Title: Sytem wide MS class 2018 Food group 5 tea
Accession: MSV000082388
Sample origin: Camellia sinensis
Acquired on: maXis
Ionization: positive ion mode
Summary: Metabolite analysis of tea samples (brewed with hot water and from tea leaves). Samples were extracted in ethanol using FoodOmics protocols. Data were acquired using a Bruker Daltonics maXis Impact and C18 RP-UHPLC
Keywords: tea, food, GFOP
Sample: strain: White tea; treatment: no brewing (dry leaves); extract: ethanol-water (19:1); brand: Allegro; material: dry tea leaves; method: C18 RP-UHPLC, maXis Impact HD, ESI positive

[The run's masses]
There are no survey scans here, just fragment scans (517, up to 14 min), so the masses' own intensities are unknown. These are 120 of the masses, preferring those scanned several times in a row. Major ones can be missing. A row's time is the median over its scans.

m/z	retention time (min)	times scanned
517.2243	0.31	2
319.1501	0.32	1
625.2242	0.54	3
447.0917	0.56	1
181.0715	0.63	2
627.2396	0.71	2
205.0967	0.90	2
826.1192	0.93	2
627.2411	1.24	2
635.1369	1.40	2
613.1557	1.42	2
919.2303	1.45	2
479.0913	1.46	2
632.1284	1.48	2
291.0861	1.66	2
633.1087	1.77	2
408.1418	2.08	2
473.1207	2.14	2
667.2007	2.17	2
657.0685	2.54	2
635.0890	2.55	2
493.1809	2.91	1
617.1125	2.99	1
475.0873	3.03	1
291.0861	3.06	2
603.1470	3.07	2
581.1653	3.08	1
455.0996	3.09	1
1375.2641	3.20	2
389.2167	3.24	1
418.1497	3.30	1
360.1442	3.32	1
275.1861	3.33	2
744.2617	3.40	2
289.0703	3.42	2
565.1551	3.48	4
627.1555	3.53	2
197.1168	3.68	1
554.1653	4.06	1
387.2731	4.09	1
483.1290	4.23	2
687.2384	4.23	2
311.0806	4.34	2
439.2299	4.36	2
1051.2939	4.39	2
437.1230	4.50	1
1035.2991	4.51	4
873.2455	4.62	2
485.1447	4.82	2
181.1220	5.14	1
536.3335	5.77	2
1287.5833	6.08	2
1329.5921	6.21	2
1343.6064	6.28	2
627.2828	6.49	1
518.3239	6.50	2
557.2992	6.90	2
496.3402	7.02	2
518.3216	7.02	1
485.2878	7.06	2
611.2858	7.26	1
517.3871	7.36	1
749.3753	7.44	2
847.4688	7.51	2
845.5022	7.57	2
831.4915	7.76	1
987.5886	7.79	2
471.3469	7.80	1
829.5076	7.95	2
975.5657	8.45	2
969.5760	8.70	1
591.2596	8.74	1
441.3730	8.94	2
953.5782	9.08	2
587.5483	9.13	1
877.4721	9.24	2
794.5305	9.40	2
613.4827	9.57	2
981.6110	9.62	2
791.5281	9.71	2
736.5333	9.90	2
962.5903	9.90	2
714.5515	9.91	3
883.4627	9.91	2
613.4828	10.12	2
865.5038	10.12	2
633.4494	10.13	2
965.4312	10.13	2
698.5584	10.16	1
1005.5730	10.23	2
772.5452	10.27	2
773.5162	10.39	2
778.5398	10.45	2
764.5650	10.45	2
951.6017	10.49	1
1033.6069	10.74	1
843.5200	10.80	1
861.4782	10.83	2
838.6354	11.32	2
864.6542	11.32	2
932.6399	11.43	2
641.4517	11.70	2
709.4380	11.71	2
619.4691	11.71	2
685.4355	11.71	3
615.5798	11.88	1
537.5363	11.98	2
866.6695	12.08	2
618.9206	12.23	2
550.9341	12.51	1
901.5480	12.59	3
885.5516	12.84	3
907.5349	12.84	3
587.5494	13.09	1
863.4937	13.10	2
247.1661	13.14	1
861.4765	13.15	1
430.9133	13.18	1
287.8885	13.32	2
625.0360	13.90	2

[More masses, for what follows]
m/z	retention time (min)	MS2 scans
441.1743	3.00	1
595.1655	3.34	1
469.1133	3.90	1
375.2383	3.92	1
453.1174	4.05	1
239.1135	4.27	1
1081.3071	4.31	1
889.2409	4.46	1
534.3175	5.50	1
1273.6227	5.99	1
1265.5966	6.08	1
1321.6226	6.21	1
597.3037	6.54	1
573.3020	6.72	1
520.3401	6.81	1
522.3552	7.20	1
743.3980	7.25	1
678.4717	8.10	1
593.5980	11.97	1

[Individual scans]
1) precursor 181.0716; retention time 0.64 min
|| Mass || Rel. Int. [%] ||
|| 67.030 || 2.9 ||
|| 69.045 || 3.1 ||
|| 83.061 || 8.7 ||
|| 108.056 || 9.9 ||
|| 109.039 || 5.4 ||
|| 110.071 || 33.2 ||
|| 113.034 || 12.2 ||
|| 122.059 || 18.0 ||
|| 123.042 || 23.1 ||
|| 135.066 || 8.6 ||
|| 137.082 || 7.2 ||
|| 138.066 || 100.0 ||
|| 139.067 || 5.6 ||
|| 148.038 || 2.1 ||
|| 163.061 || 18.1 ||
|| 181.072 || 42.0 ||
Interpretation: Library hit: Theobromine; C7H8N4O2; [M+H]+; Cn1cnc2c1c(=O)[nH]c(=O)n2C. (Organoheterocyclic compounds > Imidazopyrimidines).
Peaks:
  69.045 C3H5N2+
  83.061 C4H7N2+ (loss of C3H2N2O2)
  108.056 C5H6N3+ (loss of C2H3NO2)
  109.039 C5H5N2O+ (loss of C2H4N2O)
  110.071 C5H8N3+ (loss of C2HNO2)
  113.034 C4H5N2O2+ (loss of C3H4N2)
  122.059 C5H6N4+•
  123.042 C5H5N3O+•
  135.066 C6H7N4+ (loss of CH2O2)
  137.082 C6H9N4+ (loss of CO2)
  138.066 C6H8N3O+ (loss of HNCO)
  163.061 C7H7N4O+ (loss of H2O)
  181.072 C7H9N4O2+ precursor

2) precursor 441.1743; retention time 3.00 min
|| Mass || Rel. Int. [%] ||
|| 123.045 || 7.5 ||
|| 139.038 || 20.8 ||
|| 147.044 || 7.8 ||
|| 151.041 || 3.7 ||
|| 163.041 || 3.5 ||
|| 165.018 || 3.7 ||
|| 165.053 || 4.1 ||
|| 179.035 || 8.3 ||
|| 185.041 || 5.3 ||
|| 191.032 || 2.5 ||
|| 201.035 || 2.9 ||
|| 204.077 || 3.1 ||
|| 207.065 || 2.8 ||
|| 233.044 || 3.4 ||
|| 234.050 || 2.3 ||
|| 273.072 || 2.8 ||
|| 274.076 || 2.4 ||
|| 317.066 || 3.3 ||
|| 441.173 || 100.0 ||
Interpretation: Tentatively COc1cc(CCCO)ccc1OC(CO)COC1OC(CO)C(O)C(O)C1O or a related isomer (C19H30O10, [M+Na]+).
Candidates for C19H30O10 [M+Na]+, with the chance of each:
  COc1cc(CCCO)ccc1OC(CO)COC1OC(CO)C(O)C(O)C1O, p=0.10
  not listed, p=0.90
Peaks:
  123.045 C7H7O2+
  139.038 C7H7O3+
  147.044 C9H7O2+
  165.018 C8H5O4+
  185.041 C6H10NaO5+
  201.035 C6H10NaO6+
  204.077 C12H12O3+•
  207.065 C11H11O4+
  233.044 C12H9O5+
  234.050 C10H11NaO5+•
  441.173 C19H30NaO10+ precursor

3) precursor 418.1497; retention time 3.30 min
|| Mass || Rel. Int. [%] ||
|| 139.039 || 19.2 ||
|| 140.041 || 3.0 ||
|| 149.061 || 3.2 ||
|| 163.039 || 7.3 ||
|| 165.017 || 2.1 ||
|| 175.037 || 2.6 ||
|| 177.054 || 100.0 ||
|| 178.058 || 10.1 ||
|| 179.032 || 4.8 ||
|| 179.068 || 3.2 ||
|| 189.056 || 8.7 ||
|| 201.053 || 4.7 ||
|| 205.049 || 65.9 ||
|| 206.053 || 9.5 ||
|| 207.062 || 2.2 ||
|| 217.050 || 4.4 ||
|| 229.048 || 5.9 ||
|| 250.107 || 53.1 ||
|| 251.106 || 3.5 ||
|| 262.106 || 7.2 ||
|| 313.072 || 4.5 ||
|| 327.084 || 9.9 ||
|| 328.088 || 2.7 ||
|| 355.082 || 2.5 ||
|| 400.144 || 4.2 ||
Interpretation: Putatively N-ethyl-2-pyrrolidinone substituted flavan-3-ols (three hydroxy groups on B-ring) (C21H23NO8, [M+H]+): CCN1C(=O)CCC1c1c(O)cc(O)c2c1OC(c1cc(O)c(O)c(O)c1)C(O)C2. Class: Phenylpropanoids and polyketides > Flavonoids.
Peaks:
  139.039 C7H7O3+
  163.039 C9H7O3+
  177.054 C10H9O3+
  201.053 C12H9O3+
  205.049 C11H9O4+
  250.107 C13H16NO4+
  251.106 C17H15O2+

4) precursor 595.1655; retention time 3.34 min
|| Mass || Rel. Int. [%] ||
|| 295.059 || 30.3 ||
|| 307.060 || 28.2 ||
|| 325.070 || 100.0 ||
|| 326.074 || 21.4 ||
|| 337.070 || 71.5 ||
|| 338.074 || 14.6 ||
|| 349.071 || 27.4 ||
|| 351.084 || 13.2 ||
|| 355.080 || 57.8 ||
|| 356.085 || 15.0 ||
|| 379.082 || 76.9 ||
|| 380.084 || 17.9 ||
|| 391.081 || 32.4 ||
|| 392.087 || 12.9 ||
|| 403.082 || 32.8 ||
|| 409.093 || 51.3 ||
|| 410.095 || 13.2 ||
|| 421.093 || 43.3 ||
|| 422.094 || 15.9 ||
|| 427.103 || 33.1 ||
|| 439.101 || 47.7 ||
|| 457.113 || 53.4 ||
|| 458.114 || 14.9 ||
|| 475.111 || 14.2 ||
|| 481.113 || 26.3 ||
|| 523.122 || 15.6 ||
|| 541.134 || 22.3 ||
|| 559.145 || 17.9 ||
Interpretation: C27H30O15, seen as [M+H]+. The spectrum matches Vicenin 2, O=c1cc(-c2ccc(O)cc2)oc2c(C3OC(CO)C(O)C(O)C3O)c(O)c(C3OC(CO)C(O)C(O)C3O)c(O)c12 (MSI level 2). Ambiguous: 5,7-dihydroxy-3-(4-hydroxyphenyl)-6,8-bis[3,4,5-trihydroxy-6-(hydroxymethyl)oxan-2-yl]chromen-4-one (O=c1c(-c2ccc(O)cc2)coc2c(C3OC(CO)C(O)C(O)C3O)c(O)c(C3OC(CO)C(O)C(O)C3O)c(O)c12) fits too. (Phenylpropanoids and polyketides / Flavonoids).
Peaks:
  295.059 C17H11O5+
  307.060 C18H11O5+
  325.070 C18H13O6+
  337.070 C19H13O6+
  351.084 C20H15O6+
  355.080 C19H15O7+
  427.103 C22H19O9+
  457.113 C23H21O10+
  481.113 C25H21O10+
  523.122 C27H23O11+

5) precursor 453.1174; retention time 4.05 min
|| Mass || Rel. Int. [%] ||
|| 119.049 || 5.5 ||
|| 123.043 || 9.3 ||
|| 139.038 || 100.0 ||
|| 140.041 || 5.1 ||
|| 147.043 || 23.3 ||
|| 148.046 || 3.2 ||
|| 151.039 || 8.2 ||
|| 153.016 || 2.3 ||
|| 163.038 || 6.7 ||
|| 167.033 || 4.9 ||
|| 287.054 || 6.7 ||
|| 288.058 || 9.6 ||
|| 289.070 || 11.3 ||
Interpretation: Tentatively Epigallocatechin 3-O-p-coumarate, O=C(C=Cc1ccc(O)cc1)OC1Cc2c(O)cc(O)cc2OC1c1cc(O)c(O)c(O)c1 or a related isomer (C24H20O9, [M+H]+). Class: Flavonoids.
Candidates for C24H20O9 [M+H]+, with the chance of each:
  Epigallocatechin 3-O-p-coumarate, O=C(C=Cc1ccc(O)cc1)OC1Cc2c(O)cc(O)cc2OC1c1cc(O)c(O)c(O)c1, p=0.38
  not listed, p=0.62
Peaks:
  119.049 C8H7O+
  123.043 C7H7O2+
  139.038 C7H7O3+
  147.043 C9H7O2+
  151.039 C8H7O3+
  163.038 C9H7O3+
  167.033 C8H7O4+
  287.054 C15H11O6+
  289.070 C15H13O6+

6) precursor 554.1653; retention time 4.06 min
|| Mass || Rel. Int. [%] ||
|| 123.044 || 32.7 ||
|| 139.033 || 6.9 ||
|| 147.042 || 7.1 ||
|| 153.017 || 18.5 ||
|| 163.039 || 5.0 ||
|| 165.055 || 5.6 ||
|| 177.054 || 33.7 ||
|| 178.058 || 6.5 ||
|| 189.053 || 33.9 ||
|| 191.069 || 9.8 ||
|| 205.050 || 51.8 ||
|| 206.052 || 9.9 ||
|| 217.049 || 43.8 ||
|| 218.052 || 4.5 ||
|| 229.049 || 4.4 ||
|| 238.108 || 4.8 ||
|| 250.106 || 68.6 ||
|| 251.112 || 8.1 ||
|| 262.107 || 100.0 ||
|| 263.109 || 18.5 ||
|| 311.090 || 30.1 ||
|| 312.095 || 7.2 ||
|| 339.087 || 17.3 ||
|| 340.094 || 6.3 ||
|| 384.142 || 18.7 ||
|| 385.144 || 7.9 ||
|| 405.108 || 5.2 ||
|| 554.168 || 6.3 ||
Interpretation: C28H27NO11, [M+H]+: Purines I-IV gallate or an isomer (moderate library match). CCN1C(=O)CCC1c1c(O)cc(O)c2c1OC(c1ccc(O)c(O)c1)C(OC(=O)c1cc(O)c(O)c(O)c1)C2.
Peaks:
  123.044 C7H7O2+
  153.017 C7H5O4+
  177.054 C10H9O3+
  205.050 C11H9O4+
  250.106 C13H16NO4+
  262.107 C14H16NO4+
  384.142 C21H22NO6+
  554.168 C28H28NO11+ precursor

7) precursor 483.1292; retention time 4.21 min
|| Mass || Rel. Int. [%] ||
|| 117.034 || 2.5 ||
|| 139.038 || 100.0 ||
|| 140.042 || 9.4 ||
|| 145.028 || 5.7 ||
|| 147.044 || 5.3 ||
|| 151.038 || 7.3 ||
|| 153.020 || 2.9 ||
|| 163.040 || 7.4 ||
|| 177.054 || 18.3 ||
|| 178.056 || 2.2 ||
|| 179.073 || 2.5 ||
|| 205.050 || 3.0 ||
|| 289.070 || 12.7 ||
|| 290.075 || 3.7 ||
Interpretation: Tentatively Epigallocatechin-3-O-ferulate, COc1cc(C=CC(=O)OC2Cc3c(O)cc(O)cc3OC2c2cc(O)c(O)c(O)c2)ccc1O or a related isomer (C25H22O10, [M+H]+). Class: Flavonoids.
Candidates for C25H22O10 [M+H]+, with the chance of each:
  Epigallocatechin-3-O-ferulate, COc1cc(C=CC(=O)OC2Cc3c(O)cc(O)cc3OC2c2cc(O)c(O)c(O)c2)ccc1O, p=0.36
  not listed, p=0.64
Peaks:
  139.038 C7H7O3+
  145.028 C9H5O2+
  147.044 C9H7O2+
  151.038 C8H7O3+
  177.054 C10H9O3+
  289.070 C15H13O6+

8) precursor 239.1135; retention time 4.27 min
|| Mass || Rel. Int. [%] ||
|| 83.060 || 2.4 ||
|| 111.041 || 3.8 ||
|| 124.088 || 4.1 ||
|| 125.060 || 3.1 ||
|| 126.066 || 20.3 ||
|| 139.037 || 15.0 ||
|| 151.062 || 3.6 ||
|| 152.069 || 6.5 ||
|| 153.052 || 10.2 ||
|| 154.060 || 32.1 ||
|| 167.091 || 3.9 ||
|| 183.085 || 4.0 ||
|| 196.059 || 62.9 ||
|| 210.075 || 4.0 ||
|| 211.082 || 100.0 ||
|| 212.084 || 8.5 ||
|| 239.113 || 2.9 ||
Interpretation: [M+H]+ of C10H14N4O3; best candidate, uncertain: 8-Ethoxycaffeine, CCOc1nc2c(c(=O)n(C)c(=O)n2C)n1C. Class: Imidazopyrimidines.
Candidates for C10H14N4O3 [M+H]+, with the chance of each:
  8-Ethoxycaffeine, CCOc1nc2c(c(=O)n(C)c(=O)n2C)n1C, p=0.69
  not listed, p=0.31
Peaks:
  126.066 C5H8N3O+
  139.037 C5H5N3O2+•
  152.069 C8H10NO2+ (loss of C2H5N3O)
  154.060 C6H8N3O2+ (loss of C4H7NO)
  196.059 C7H8N4O3+•
  211.082 C8H11N4O3+ (loss of C2H4)
  239.113 C10H15N4O3+ precursor

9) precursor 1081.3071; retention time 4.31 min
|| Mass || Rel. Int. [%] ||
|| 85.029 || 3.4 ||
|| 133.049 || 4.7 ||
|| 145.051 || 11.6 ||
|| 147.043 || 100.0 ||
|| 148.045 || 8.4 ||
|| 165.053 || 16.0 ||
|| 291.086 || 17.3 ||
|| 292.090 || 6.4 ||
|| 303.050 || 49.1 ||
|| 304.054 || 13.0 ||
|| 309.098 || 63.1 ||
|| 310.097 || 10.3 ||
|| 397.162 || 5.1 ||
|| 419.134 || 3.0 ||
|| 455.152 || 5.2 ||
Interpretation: Tentatively CC1OC(OCC2OC(Oc3c(-c4ccc(O)c(O)c4)oc4cc(O)cc(O)c4c3=O)C(OC(=O)C=Cc3ccc(O)cc3)C(OC3OC(CO)C(O)C(O)C3O)C2O)C(O)C(OC2OC(CO)C(O)C(O)C2O)C1O or a related isomer (C48H56O28, [M+H]+). Class: Flavonoids.
Candidates for C48H56O28 [M+H]+, with the chance of each:
  CC1OC(OCC2OC(Oc3c(-c4ccc(O)c(O)c4)oc4cc(O)cc(O)c4c3=O)C(OC(=O)C=Cc3ccc(O)cc3)C(OC3OC(CO)C(O)C(O)C3O)C2O)C(O)C(OC2OC(CO)C(O)C(O)C2O)C1O, p=0.11
  not listed, p=0.89
Peaks:
  133.049 C5H9O4+
  147.043 C9H7O2+
  291.086 C15H15O6+
  303.050 C15H11O7+
  309.098 C15H17O7+
  310.097 C22H14O2+•
  397.162 C23H25O6+
  455.152 C21H27O11+

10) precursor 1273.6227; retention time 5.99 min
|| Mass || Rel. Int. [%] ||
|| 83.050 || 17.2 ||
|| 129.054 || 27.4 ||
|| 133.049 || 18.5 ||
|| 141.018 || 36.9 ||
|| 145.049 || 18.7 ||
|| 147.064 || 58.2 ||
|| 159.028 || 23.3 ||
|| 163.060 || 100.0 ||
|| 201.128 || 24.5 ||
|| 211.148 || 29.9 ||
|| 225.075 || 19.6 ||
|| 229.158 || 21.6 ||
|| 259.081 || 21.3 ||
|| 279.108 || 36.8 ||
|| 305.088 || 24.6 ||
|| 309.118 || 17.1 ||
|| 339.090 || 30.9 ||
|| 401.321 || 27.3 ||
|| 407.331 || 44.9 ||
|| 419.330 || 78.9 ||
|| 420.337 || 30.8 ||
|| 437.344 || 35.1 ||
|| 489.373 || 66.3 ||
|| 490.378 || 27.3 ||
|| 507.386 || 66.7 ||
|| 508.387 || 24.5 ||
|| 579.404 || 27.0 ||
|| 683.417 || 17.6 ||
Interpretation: Tentatively Floratheasaponin H, CC=C(C)C(=O)OC1C(OC(C)=O)C2(CO)C(OC(C)=O)CC3(C)C(=CCC4C5(C)CCC(OC6OC(C(=O)O)C(O)C(OC7OCC(O)C(O)C7OC7OC(C)C(O)C(O)C7O)C6OC6OC(CO)C(O)C(O)C6O)C(C)(C)C5CCC43C)C2CC1(C)C or a related isomer (C62H96O27, [M+H]+). Class: Prenol lipids.
Peaks:
  129.054 C6H9O3+
  133.049 C5H9O4+
  141.018 C6H5O4+
  145.049 C6H9O4+
  147.064 C6H11O4+
  159.028 C6H7O5+
  163.060 C6H11O5+
  201.128 C14H17O+
  211.148 C16H19+
  225.075 C11H13O5+
  229.158 C16H21O+
  259.081 C11H15O7+
  279.108 C11H19O8+
  305.088 C12H17O9+
  309.118 C12H21O9+
  339.090 C12H19O11+
  401.321 C30H41+
  407.331 C29H43O+
  419.330 C30H43O+
  420.337 C30H44O+•
  437.344 C23H49O7+
  489.373 C34H49O2+
  507.386 C27H55O8+

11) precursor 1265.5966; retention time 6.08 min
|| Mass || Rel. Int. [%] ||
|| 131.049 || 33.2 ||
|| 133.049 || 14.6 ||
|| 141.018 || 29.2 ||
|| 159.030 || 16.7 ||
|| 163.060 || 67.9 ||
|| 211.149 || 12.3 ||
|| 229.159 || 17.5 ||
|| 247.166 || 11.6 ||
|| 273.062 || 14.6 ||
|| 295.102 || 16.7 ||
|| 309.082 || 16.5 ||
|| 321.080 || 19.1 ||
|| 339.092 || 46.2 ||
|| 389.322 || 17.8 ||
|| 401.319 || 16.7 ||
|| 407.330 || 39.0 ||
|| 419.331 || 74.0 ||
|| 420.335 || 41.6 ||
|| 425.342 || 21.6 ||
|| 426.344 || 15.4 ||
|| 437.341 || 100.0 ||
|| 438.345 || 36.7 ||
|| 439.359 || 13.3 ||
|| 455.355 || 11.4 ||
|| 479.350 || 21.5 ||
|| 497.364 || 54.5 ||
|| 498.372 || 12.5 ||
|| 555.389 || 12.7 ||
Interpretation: Tentatively CC(=O)OC1C(OC(=O)C=Cc2ccccc2)C(C)(C)CC2C3=CCC4C5(C)CCC(OC6OC(C(=O)O)C(O)C(OC7OCC(O)C(O)C7OC7OCC(O)C(O)C7O)C6OC6OC(CO)C(O)C(O)C6O)C(C)(C)C5CCC4(C)C3(C)CC(O)C21CO or a related isomer (C63H92O26, [M+H]+). Class: Prenol lipids.
Peaks:
  131.049 C9H7O+
  133.049 C5H9O4+
  141.018 C6H5O4+
  163.060 C6H11O5+
  229.159 C16H21O+
  295.102 C11H19O9+
  309.082 C11H17O10+
  321.080 C12H17O10+
  339.092 C12H19O11+
  401.319 C30H41+
  407.330 C29H43O+
  419.331 C30H43O+
  425.342 C29H45O2+
  437.341 C30H45O2+
  479.350 C32H47O3+
  497.364 C32H49O4+
  498.372 C32H50O4+•

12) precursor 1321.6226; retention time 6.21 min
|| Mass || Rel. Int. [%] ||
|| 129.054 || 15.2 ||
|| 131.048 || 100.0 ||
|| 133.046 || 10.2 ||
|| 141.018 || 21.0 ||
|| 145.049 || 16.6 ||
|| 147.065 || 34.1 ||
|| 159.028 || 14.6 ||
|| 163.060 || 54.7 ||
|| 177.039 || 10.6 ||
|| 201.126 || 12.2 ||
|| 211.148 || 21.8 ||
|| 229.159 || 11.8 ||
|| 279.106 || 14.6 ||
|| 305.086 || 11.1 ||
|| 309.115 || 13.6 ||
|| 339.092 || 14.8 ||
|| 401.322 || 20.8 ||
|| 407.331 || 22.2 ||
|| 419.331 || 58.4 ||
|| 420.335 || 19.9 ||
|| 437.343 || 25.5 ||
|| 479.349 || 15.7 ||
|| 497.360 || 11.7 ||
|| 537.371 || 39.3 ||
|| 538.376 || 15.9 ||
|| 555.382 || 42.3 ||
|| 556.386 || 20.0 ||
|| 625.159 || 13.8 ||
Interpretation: Tentatively Assamsaponin J, CC(=O)OC1C(OC(=O)C=Cc2ccccc2)C2(CO)C(OC(C)=O)CC3(C)C(=CCC4C5(C)CCC(OC6OC(C(=O)O)C(O)C(OC7OCC(O)C(O)C7OC7OC(C)C(O)C(O)C7O)C6OC6OC(CO)C(O)C(O)C6O)C(C)(C)C5CCC43C)C2CC1(C)C or a related isomer (C66H96O27, [M+H]+). Class: Prenol lipids.
Candidates for C66H96O27 [M+H]+, with the chance of each:
  Assamsaponin J, CC(=O)OC1C(OC(=O)C=Cc2ccccc2)C2(CO)C(OC(C)=O)CC3(C)C(=CCC4C5(C)CCC(OC6OC(C(=O)O)C(O)C(OC7OCC(O)C(O)C7OC7OC(C)C(O)C(O)C7O)C6OC6OC(CO)C(O)C(O)C6O)C(C)(C)C5CCC43C)C2CC1(C)C, p=0.35
  not listed, p=0.65
Peaks:
  129.054 C6H9O3+
  131.048 C9H7O+
  141.018 C6H5O4+
  145.049 C6H9O4+
  147.065 C6H11O4+
  159.028 C6H7O5+
  163.060 C6H11O5+
  177.039 C6H9O6+
  201.126 C14H17O+
  211.148 C16H19+
  229.159 C16H21O+
  279.106 C11H19O8+
  305.086 C12H17O9+
  339.092 C12H19O11+
  407.331 C29H43O+
  419.331 C30H43O+
  479.349 C32H47O3+
  497.360 C32H49O4+

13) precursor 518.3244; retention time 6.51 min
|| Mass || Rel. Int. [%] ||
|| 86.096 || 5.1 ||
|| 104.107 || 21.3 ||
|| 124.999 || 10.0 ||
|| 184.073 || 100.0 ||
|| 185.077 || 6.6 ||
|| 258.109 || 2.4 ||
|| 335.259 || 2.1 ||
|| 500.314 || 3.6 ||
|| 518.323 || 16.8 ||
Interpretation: Level 3: LPC 18:3 | C26H48NO7P | [M+H]+. The chain is known only by its carbons and double bonds.
Peaks:
  86.096 C5H12N+
  104.107 C5H14NO+
  124.999 C2H6O4P+
  184.073 C5H15NO4P+
  518.323 C26H49NO7P+ precursor

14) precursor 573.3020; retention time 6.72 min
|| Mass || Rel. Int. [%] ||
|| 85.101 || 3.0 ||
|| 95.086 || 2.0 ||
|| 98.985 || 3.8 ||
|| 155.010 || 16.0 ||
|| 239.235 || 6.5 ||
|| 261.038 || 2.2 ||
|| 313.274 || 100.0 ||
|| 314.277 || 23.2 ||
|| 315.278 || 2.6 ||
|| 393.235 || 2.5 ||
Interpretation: Likely the lipid LPI 16:0 (C25H49O12P, [M+H]+).
Peaks:
  155.010 C3H8O5P+
  313.274 C19H37O3+

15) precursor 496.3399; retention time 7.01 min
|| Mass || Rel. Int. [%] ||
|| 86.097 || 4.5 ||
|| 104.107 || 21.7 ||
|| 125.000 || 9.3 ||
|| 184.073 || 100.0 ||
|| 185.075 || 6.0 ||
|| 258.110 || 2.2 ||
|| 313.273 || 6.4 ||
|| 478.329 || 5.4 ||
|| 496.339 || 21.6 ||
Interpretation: lysophosphatidylcholine; LPC 16:0; C24H50NO7P; [M+H]+. The spectrum gives chain length, not branching or attachment site.
Peaks:
  86.097 C5H12N+
  104.107 C5H14NO+
  125.000 C2H6O4P+
  184.073 C5H15NO4P+
  313.273 C19H37O3+
  478.329 C24H49NO6P+ (loss of H2O)
  496.339 C24H51NO7P+ precursor

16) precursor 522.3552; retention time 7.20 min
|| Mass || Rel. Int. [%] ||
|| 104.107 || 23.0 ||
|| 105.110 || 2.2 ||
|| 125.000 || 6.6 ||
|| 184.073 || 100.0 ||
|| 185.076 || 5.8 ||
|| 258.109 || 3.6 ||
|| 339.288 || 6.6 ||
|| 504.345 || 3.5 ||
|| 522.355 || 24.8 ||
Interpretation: [M+H]+ of LPC 18:1, C26H52NO7P (rule-based lipid annotation).
Peaks:
  104.107 C5H14NO+
  125.000 C2H6O4P+
  184.073 C5H15NO4P+
  339.288 C21H39O3+
  522.355 C26H53NO7P+ precursor

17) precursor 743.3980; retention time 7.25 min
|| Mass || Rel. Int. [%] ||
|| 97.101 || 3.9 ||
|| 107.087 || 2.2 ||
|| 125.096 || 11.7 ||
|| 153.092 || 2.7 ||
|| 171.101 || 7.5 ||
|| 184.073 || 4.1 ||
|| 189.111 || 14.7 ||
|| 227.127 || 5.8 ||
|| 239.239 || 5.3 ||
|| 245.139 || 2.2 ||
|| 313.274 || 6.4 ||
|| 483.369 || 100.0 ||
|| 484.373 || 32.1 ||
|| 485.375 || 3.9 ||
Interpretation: A weak lead: PI 25:1;O2, C34H63O15P, [M+H]+.
Peaks:
  125.096 C8H13O+
  171.101 C9H15O3+
  189.111 C9H17O4+
  227.127 C12H19O4+
  313.274 C19H37O3+
  483.369 C28H51O6+

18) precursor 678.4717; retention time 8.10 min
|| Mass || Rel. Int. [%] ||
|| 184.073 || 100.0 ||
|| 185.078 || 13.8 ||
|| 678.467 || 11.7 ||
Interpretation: Likely the lipid PC 27:1;O (C35H68NO9P, [M+H]+).
Peaks:
  184.073 C5H15NO4P+
  678.467 C35H69NO9P+ precursor

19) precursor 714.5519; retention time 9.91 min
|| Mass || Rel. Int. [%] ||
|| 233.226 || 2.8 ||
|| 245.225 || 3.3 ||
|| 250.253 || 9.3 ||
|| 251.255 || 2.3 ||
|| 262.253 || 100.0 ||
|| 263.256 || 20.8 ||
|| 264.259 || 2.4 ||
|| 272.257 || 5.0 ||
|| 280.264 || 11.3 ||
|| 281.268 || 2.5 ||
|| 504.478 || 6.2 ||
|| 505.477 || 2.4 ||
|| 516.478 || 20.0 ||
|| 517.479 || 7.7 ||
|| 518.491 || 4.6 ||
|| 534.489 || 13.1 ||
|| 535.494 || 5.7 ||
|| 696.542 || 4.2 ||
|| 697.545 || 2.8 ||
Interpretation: A weak lead: HexCer 34:2;O3, C40H75NO9, [M+H]+.
Peaks:
  250.253 C17H32N+
  262.253 C18H32N+
  272.257 C16H34NO2+
  280.264 C18H34NO+
  504.478 C33H62NO2+
  516.478 C34H62NO2+
  518.491 C34H64NO2+
  534.489 C34H64NO3+
  696.542 C40H74NO8+ (loss of H2O)

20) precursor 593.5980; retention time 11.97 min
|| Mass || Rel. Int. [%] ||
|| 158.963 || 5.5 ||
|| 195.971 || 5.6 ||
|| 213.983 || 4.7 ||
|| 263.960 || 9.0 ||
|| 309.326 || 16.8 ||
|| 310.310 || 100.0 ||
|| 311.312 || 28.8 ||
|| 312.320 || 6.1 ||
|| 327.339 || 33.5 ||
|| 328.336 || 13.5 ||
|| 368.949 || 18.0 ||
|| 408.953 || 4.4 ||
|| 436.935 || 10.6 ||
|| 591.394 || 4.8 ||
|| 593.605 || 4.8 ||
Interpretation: [M+H]+ of C38H76N2O2; probably CCCCCCCCCCCCCCCCCC(=O)NCCNC(=O)CCCCCCCCCCCCCCCCC or a near isomer. Class: Fatty Acyls.
Peaks:
  309.326 C20H41N2+
  310.310 C20H40NO+

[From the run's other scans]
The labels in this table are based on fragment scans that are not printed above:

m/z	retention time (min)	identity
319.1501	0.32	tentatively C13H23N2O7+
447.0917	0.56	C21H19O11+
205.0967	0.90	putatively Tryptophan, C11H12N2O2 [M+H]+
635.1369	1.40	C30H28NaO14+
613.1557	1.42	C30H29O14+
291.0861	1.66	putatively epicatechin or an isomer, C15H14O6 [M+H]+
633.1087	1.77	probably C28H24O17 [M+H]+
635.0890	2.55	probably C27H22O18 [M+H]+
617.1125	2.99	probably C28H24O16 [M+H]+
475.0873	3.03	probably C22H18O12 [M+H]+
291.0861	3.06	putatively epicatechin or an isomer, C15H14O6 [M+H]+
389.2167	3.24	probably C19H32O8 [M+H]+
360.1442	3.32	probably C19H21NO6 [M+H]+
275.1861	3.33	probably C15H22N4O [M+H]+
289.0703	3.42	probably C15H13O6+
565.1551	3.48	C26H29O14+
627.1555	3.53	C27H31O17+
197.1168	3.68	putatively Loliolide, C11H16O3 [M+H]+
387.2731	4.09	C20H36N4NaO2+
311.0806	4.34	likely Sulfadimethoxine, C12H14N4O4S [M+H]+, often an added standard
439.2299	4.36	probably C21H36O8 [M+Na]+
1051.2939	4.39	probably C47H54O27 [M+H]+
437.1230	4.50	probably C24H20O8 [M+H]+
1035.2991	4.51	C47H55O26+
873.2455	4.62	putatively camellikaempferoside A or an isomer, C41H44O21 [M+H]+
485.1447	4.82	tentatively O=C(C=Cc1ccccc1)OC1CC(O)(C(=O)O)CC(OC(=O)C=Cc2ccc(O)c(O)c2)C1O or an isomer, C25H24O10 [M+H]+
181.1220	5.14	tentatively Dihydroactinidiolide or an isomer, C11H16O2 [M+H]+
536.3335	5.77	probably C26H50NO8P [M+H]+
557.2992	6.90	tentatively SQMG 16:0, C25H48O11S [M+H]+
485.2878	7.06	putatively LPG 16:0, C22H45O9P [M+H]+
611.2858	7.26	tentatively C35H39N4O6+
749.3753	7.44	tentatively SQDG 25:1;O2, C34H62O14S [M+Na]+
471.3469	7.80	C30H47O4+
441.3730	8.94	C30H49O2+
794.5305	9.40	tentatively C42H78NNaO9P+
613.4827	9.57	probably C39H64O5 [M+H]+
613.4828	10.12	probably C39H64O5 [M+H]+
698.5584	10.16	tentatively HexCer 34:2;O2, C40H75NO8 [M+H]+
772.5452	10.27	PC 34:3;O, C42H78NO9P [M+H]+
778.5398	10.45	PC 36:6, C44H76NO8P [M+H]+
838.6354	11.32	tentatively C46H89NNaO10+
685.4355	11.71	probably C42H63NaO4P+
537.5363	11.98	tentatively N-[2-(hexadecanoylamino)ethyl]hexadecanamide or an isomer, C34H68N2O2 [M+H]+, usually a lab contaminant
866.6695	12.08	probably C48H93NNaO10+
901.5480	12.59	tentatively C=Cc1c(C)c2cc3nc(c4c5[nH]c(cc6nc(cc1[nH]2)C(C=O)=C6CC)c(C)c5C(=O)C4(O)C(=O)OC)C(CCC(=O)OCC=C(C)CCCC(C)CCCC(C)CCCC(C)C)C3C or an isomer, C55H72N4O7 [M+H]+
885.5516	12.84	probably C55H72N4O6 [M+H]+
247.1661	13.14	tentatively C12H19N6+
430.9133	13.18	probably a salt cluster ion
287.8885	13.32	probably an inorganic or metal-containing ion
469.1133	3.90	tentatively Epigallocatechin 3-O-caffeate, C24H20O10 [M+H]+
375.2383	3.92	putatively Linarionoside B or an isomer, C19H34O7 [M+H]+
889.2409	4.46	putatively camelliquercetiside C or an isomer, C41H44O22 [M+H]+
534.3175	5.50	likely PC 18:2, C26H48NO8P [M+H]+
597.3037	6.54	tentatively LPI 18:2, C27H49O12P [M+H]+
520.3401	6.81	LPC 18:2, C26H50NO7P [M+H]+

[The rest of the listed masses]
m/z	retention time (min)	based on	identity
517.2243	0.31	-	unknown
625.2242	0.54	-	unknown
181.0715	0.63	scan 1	putatively Theobromine, C7H8N4O2 [M+H]+
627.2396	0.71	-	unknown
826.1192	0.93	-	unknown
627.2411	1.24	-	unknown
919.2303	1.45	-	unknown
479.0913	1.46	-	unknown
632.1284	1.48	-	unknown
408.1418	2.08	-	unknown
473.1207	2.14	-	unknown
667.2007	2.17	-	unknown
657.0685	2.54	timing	probably [M+Na]+ of the molecule that gives 635.0890 (C27H22O18)
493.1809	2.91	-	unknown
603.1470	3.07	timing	probably [2M+Na]+ of the molecule that gives 291.0861 (putatively epicatechin or an isomer)
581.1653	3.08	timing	probably [2M+H]+ of the molecule that gives 291.0861 (putatively epicatechin or an isomer)
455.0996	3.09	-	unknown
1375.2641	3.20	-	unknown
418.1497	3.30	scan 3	putatively N-ethyl-2-pyrrolidinone substituted flavan-3-ols (three hydroxy groups on B-ring), C21H23NO8 [M+H]+
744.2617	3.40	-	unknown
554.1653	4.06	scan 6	tentatively Purines I-IV gallate or an isomer, C28H27NO11 [M+H]+
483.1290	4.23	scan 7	tentatively Epigallocatechin-3-O-ferulate or an isomer, C25H22O10 [M+H]+
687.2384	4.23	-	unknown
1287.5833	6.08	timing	probably [M+Na]+ of the molecule that gives 1265.5966 (C63H92O26)
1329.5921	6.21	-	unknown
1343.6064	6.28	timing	probably [M+Na]+ of the molecule that gives 1321.6226 (tentatively Assamsaponin J or an isomer)
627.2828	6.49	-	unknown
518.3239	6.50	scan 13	LPC 18:3, C26H48NO7P [M+H]+
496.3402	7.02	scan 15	LPC 16:0, C24H50NO7P [M+H]+
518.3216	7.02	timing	probably [M+Na]+ of the molecule that gives 496.3402 (LPC 16:0)
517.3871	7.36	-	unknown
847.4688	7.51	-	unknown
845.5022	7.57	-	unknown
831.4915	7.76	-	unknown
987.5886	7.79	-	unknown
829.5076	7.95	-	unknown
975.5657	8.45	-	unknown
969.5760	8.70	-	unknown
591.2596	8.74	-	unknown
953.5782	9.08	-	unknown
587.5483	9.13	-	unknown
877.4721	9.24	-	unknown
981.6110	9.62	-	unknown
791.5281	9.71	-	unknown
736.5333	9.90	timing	probably [M+Na]+ of the molecule that gives 714.5515 (tentatively HexCer 34:2;O3)
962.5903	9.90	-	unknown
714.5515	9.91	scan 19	tentatively HexCer 34:2;O3, C40H75NO9 [M+H]+
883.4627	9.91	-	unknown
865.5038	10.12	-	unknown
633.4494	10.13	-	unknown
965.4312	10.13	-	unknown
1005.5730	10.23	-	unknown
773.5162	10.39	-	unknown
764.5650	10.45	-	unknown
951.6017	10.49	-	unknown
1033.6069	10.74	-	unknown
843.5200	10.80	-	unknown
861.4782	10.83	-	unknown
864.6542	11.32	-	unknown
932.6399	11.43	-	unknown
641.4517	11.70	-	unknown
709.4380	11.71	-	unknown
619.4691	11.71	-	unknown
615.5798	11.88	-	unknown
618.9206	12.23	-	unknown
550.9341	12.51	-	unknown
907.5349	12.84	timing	probably [M+Na]+ of the molecule that gives 885.5516 (C55H72N4O6)
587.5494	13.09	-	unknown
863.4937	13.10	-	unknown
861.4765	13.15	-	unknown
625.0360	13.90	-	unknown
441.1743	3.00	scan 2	tentatively COc1cc(CCCO)ccc1OC(CO)COC1OC(CO)C(O)C(O)C1O or an isomer, C19H30O10 [M+Na]+
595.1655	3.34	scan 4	putatively Vicenin 2 or an isomer, C27H30O15 [M+H]+
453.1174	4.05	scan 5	tentatively Epigallocatechin 3-O-p-coumarate or an isomer, C24H20O9 [M+H]+
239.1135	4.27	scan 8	tentatively 8-Ethoxycaffeine, C10H14N4O3 [M+H]+
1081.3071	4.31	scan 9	tentatively CC1OC(OCC2OC(Oc3c(-c4ccc(O)c(O)c4)oc4cc(O)cc(O)c4c3=O)C(OC(=O)C=Cc3ccc(O)cc3)C(OC3OC(CO)C(O)C(O)C3O)C2O)C(O)C(OC2OC(CO)C(O)C(O)C2O)C1O or an isomer, C48H56O28 [M+H]+
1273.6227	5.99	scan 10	tentatively Floratheasaponin H or an isomer, C62H96O27 [M+H]+
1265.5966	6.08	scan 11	tentatively CC(=O)OC1C(OC(=O)C=Cc2ccccc2)C(C)(C)CC2C3=CCC4C5(C)CCC(OC6OC(C(=O)O)C(O)C(OC7OCC(O)C(O)C7OC7OCC(O)C(O)C7O)C6OC6OC(CO)C(O)C(O)C6O)C(C)(C)C5CCC4(C)C3(C)CC(O)C21CO or an isomer, C63H92O26 [M+H]+
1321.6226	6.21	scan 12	tentatively Assamsaponin J or an isomer, C66H96O27 [M+H]+
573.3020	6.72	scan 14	likely LPI 16:0, C25H49O12P [M+H]+
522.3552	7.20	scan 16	LPC 18:1, C26H52NO7P [M+H]+
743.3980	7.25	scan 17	tentatively PI 25:1;O2, C34H63O15P [M+H]+
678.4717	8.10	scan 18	likely PC 27:1;O, C35H68NO9P [M+H]+
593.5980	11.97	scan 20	likely CCCCCCCCCCCCCCCCCC(=O)NCCNC(=O)CCCCCCCCCCCCCCCCC or an isomer, C38H76N2O2 [M+H]+, usually a lab contaminant

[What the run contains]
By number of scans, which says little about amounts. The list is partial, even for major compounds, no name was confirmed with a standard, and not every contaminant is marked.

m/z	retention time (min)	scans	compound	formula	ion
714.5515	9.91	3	tentatively HexCer 34:2;O3	C40H75NO9	[M+H]+
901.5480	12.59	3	tentatively C=Cc1c(C)c2cc3nc(c4c5[nH]c(cc6nc(cc1[nH]2)C(C=O)=C6CC)c(C)c5C(=O)C4(O)C(=O)OC)C(CCC(=O)OCC=C(C)CCCC(C)CCCC(C)CCCC(C)C)C3C or an isomer	C55H72N4O7	[M+H]+
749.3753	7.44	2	tentatively SQDG 25:1;O2	C34H62O14S	[M+Na]+
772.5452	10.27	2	PC 34:3;O	C42H78NO9P	[M+H]+
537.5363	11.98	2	tentatively N-[2-(hexadecanoylamino)ethyl]hexadecanamide or an isomer, usually a lab contaminant	C34H68N2O2	[M+H]+
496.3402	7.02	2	LPC 16:0	C24H50NO7P	[M+H]+
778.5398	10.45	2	PC 36:6	C44H76NO8P	[M+H]+
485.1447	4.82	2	tentatively O=C(C=Cc1ccccc1)OC1CC(O)(C(=O)O)CC(OC(=O)C=Cc2ccc(O)c(O)c2)C1O or an isomer	C25H24O10	[M+H]+
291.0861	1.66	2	putatively epicatechin or an isomer	C15H14O6	[M+H]+
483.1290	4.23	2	tentatively Epigallocatechin-3-O-ferulate or an isomer	C25H22O10	[M+H]+
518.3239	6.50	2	LPC 18:3	C26H48NO7P	[M+H]+
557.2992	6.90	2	tentatively SQMG 16:0	C25H48O11S	[M+H]+
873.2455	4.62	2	putatively camellikaempferoside A or an isomer	C41H44O21	[M+H]+
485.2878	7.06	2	putatively LPG 16:0	C22H45O9P	[M+H]+
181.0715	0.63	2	putatively Theobromine	C7H8N4O2	[M+H]+
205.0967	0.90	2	putatively Tryptophan	C11H12N2O2	[M+H]+
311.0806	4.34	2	likely Sulfadimethoxine, often an added standard	C12H14N4O4S	[M+H]+
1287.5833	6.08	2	tentatively CC(=O)OC1C(OC(=O)C=Cc2ccccc2)C(C)(C)CC2C3=CCC4C5(C)CCC(OC6OC(C(=O)O)C(O)C(OC7OCC(O)C(O)C7OC7OCC(O)C(O)C7O)C6OC6OC(CO)C(O)C(O)C6O)C(C)(C)C5CCC4(C)C3(C)CC(O)C21CO or an isomer	C63H92O26	probably [M+Na]+
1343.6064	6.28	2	tentatively Assamsaponin J or an isomer	C66H96O27	probably [M+Na]+
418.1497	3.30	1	putatively N-ethyl-2-pyrrolidinone substituted flavan-3-ols (three hydroxy groups on B-ring)	C21H23NO8	[M+H]+
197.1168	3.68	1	putatively Loliolide	C11H16O3	[M+H]+
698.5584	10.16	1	tentatively HexCer 34:2;O2	C40H75NO8	[M+H]+
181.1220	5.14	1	tentatively Dihydroactinidiolide or an isomer	C11H16O2	[M+H]+
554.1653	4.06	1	tentatively Purines I-IV gallate or an isomer	C28H27NO11	[M+H]+
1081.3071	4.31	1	tentatively CC1OC(OCC2OC(Oc3c(-c4ccc(O)c(O)c4)oc4cc(O)cc(O)c4c3=O)C(OC(=O)C=Cc3ccc(O)cc3)C(OC3OC(CO)C(O)C(O)C3O)C2O)C(O)C(OC2OC(CO)C(O)C(O)C2O)C1O or an isomer	C48H56O28	[M+H]+
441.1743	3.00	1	tentatively COc1cc(CCCO)ccc1OC(CO)COC1OC(CO)C(O)C(O)C1O or an isomer	C19H30O10	[M+Na]+
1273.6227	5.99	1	tentatively Floratheasaponin H or an isomer	C62H96O27	[M+H]+
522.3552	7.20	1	LPC 18:1	C26H52NO7P	[M+H]+
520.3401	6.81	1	LPC 18:2	C26H50NO7P	[M+H]+
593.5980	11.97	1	likely CCCCCCCCCCCCCCCCCC(=O)NCCNC(=O)CCCCCCCCCCCCCCCCC or an isomer, usually a lab contaminant	C38H76N2O2	[M+H]+
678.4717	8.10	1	likely PC 27:1;O	C35H68NO9P	[M+H]+
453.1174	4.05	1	tentatively Epigallocatechin 3-O-p-coumarate or an isomer	C24H20O9	[M+H]+
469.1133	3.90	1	tentatively Epigallocatechin 3-O-caffeate	C24H20O10	[M+H]+
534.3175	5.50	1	likely PC 18:2	C26H48NO8P	[M+H]+
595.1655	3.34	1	putatively Vicenin 2 or an isomer	C27H30O15	[M+H]+
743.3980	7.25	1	tentatively PI 25:1;O2	C34H63O15P	[M+H]+
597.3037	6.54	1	tentatively LPI 18:2	C27H49O12P	[M+H]+
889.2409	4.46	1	putatively camelliquercetiside C or an isomer	C41H44O22	[M+H]+
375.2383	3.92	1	putatively Linarionoside B or an isomer	C19H34O7	[M+H]+
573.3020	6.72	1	likely LPI 16:0	C25H49O12P	[M+H]+
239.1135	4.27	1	tentatively 8-Ethoxycaffeine	C10H14N4O3	[M+H]+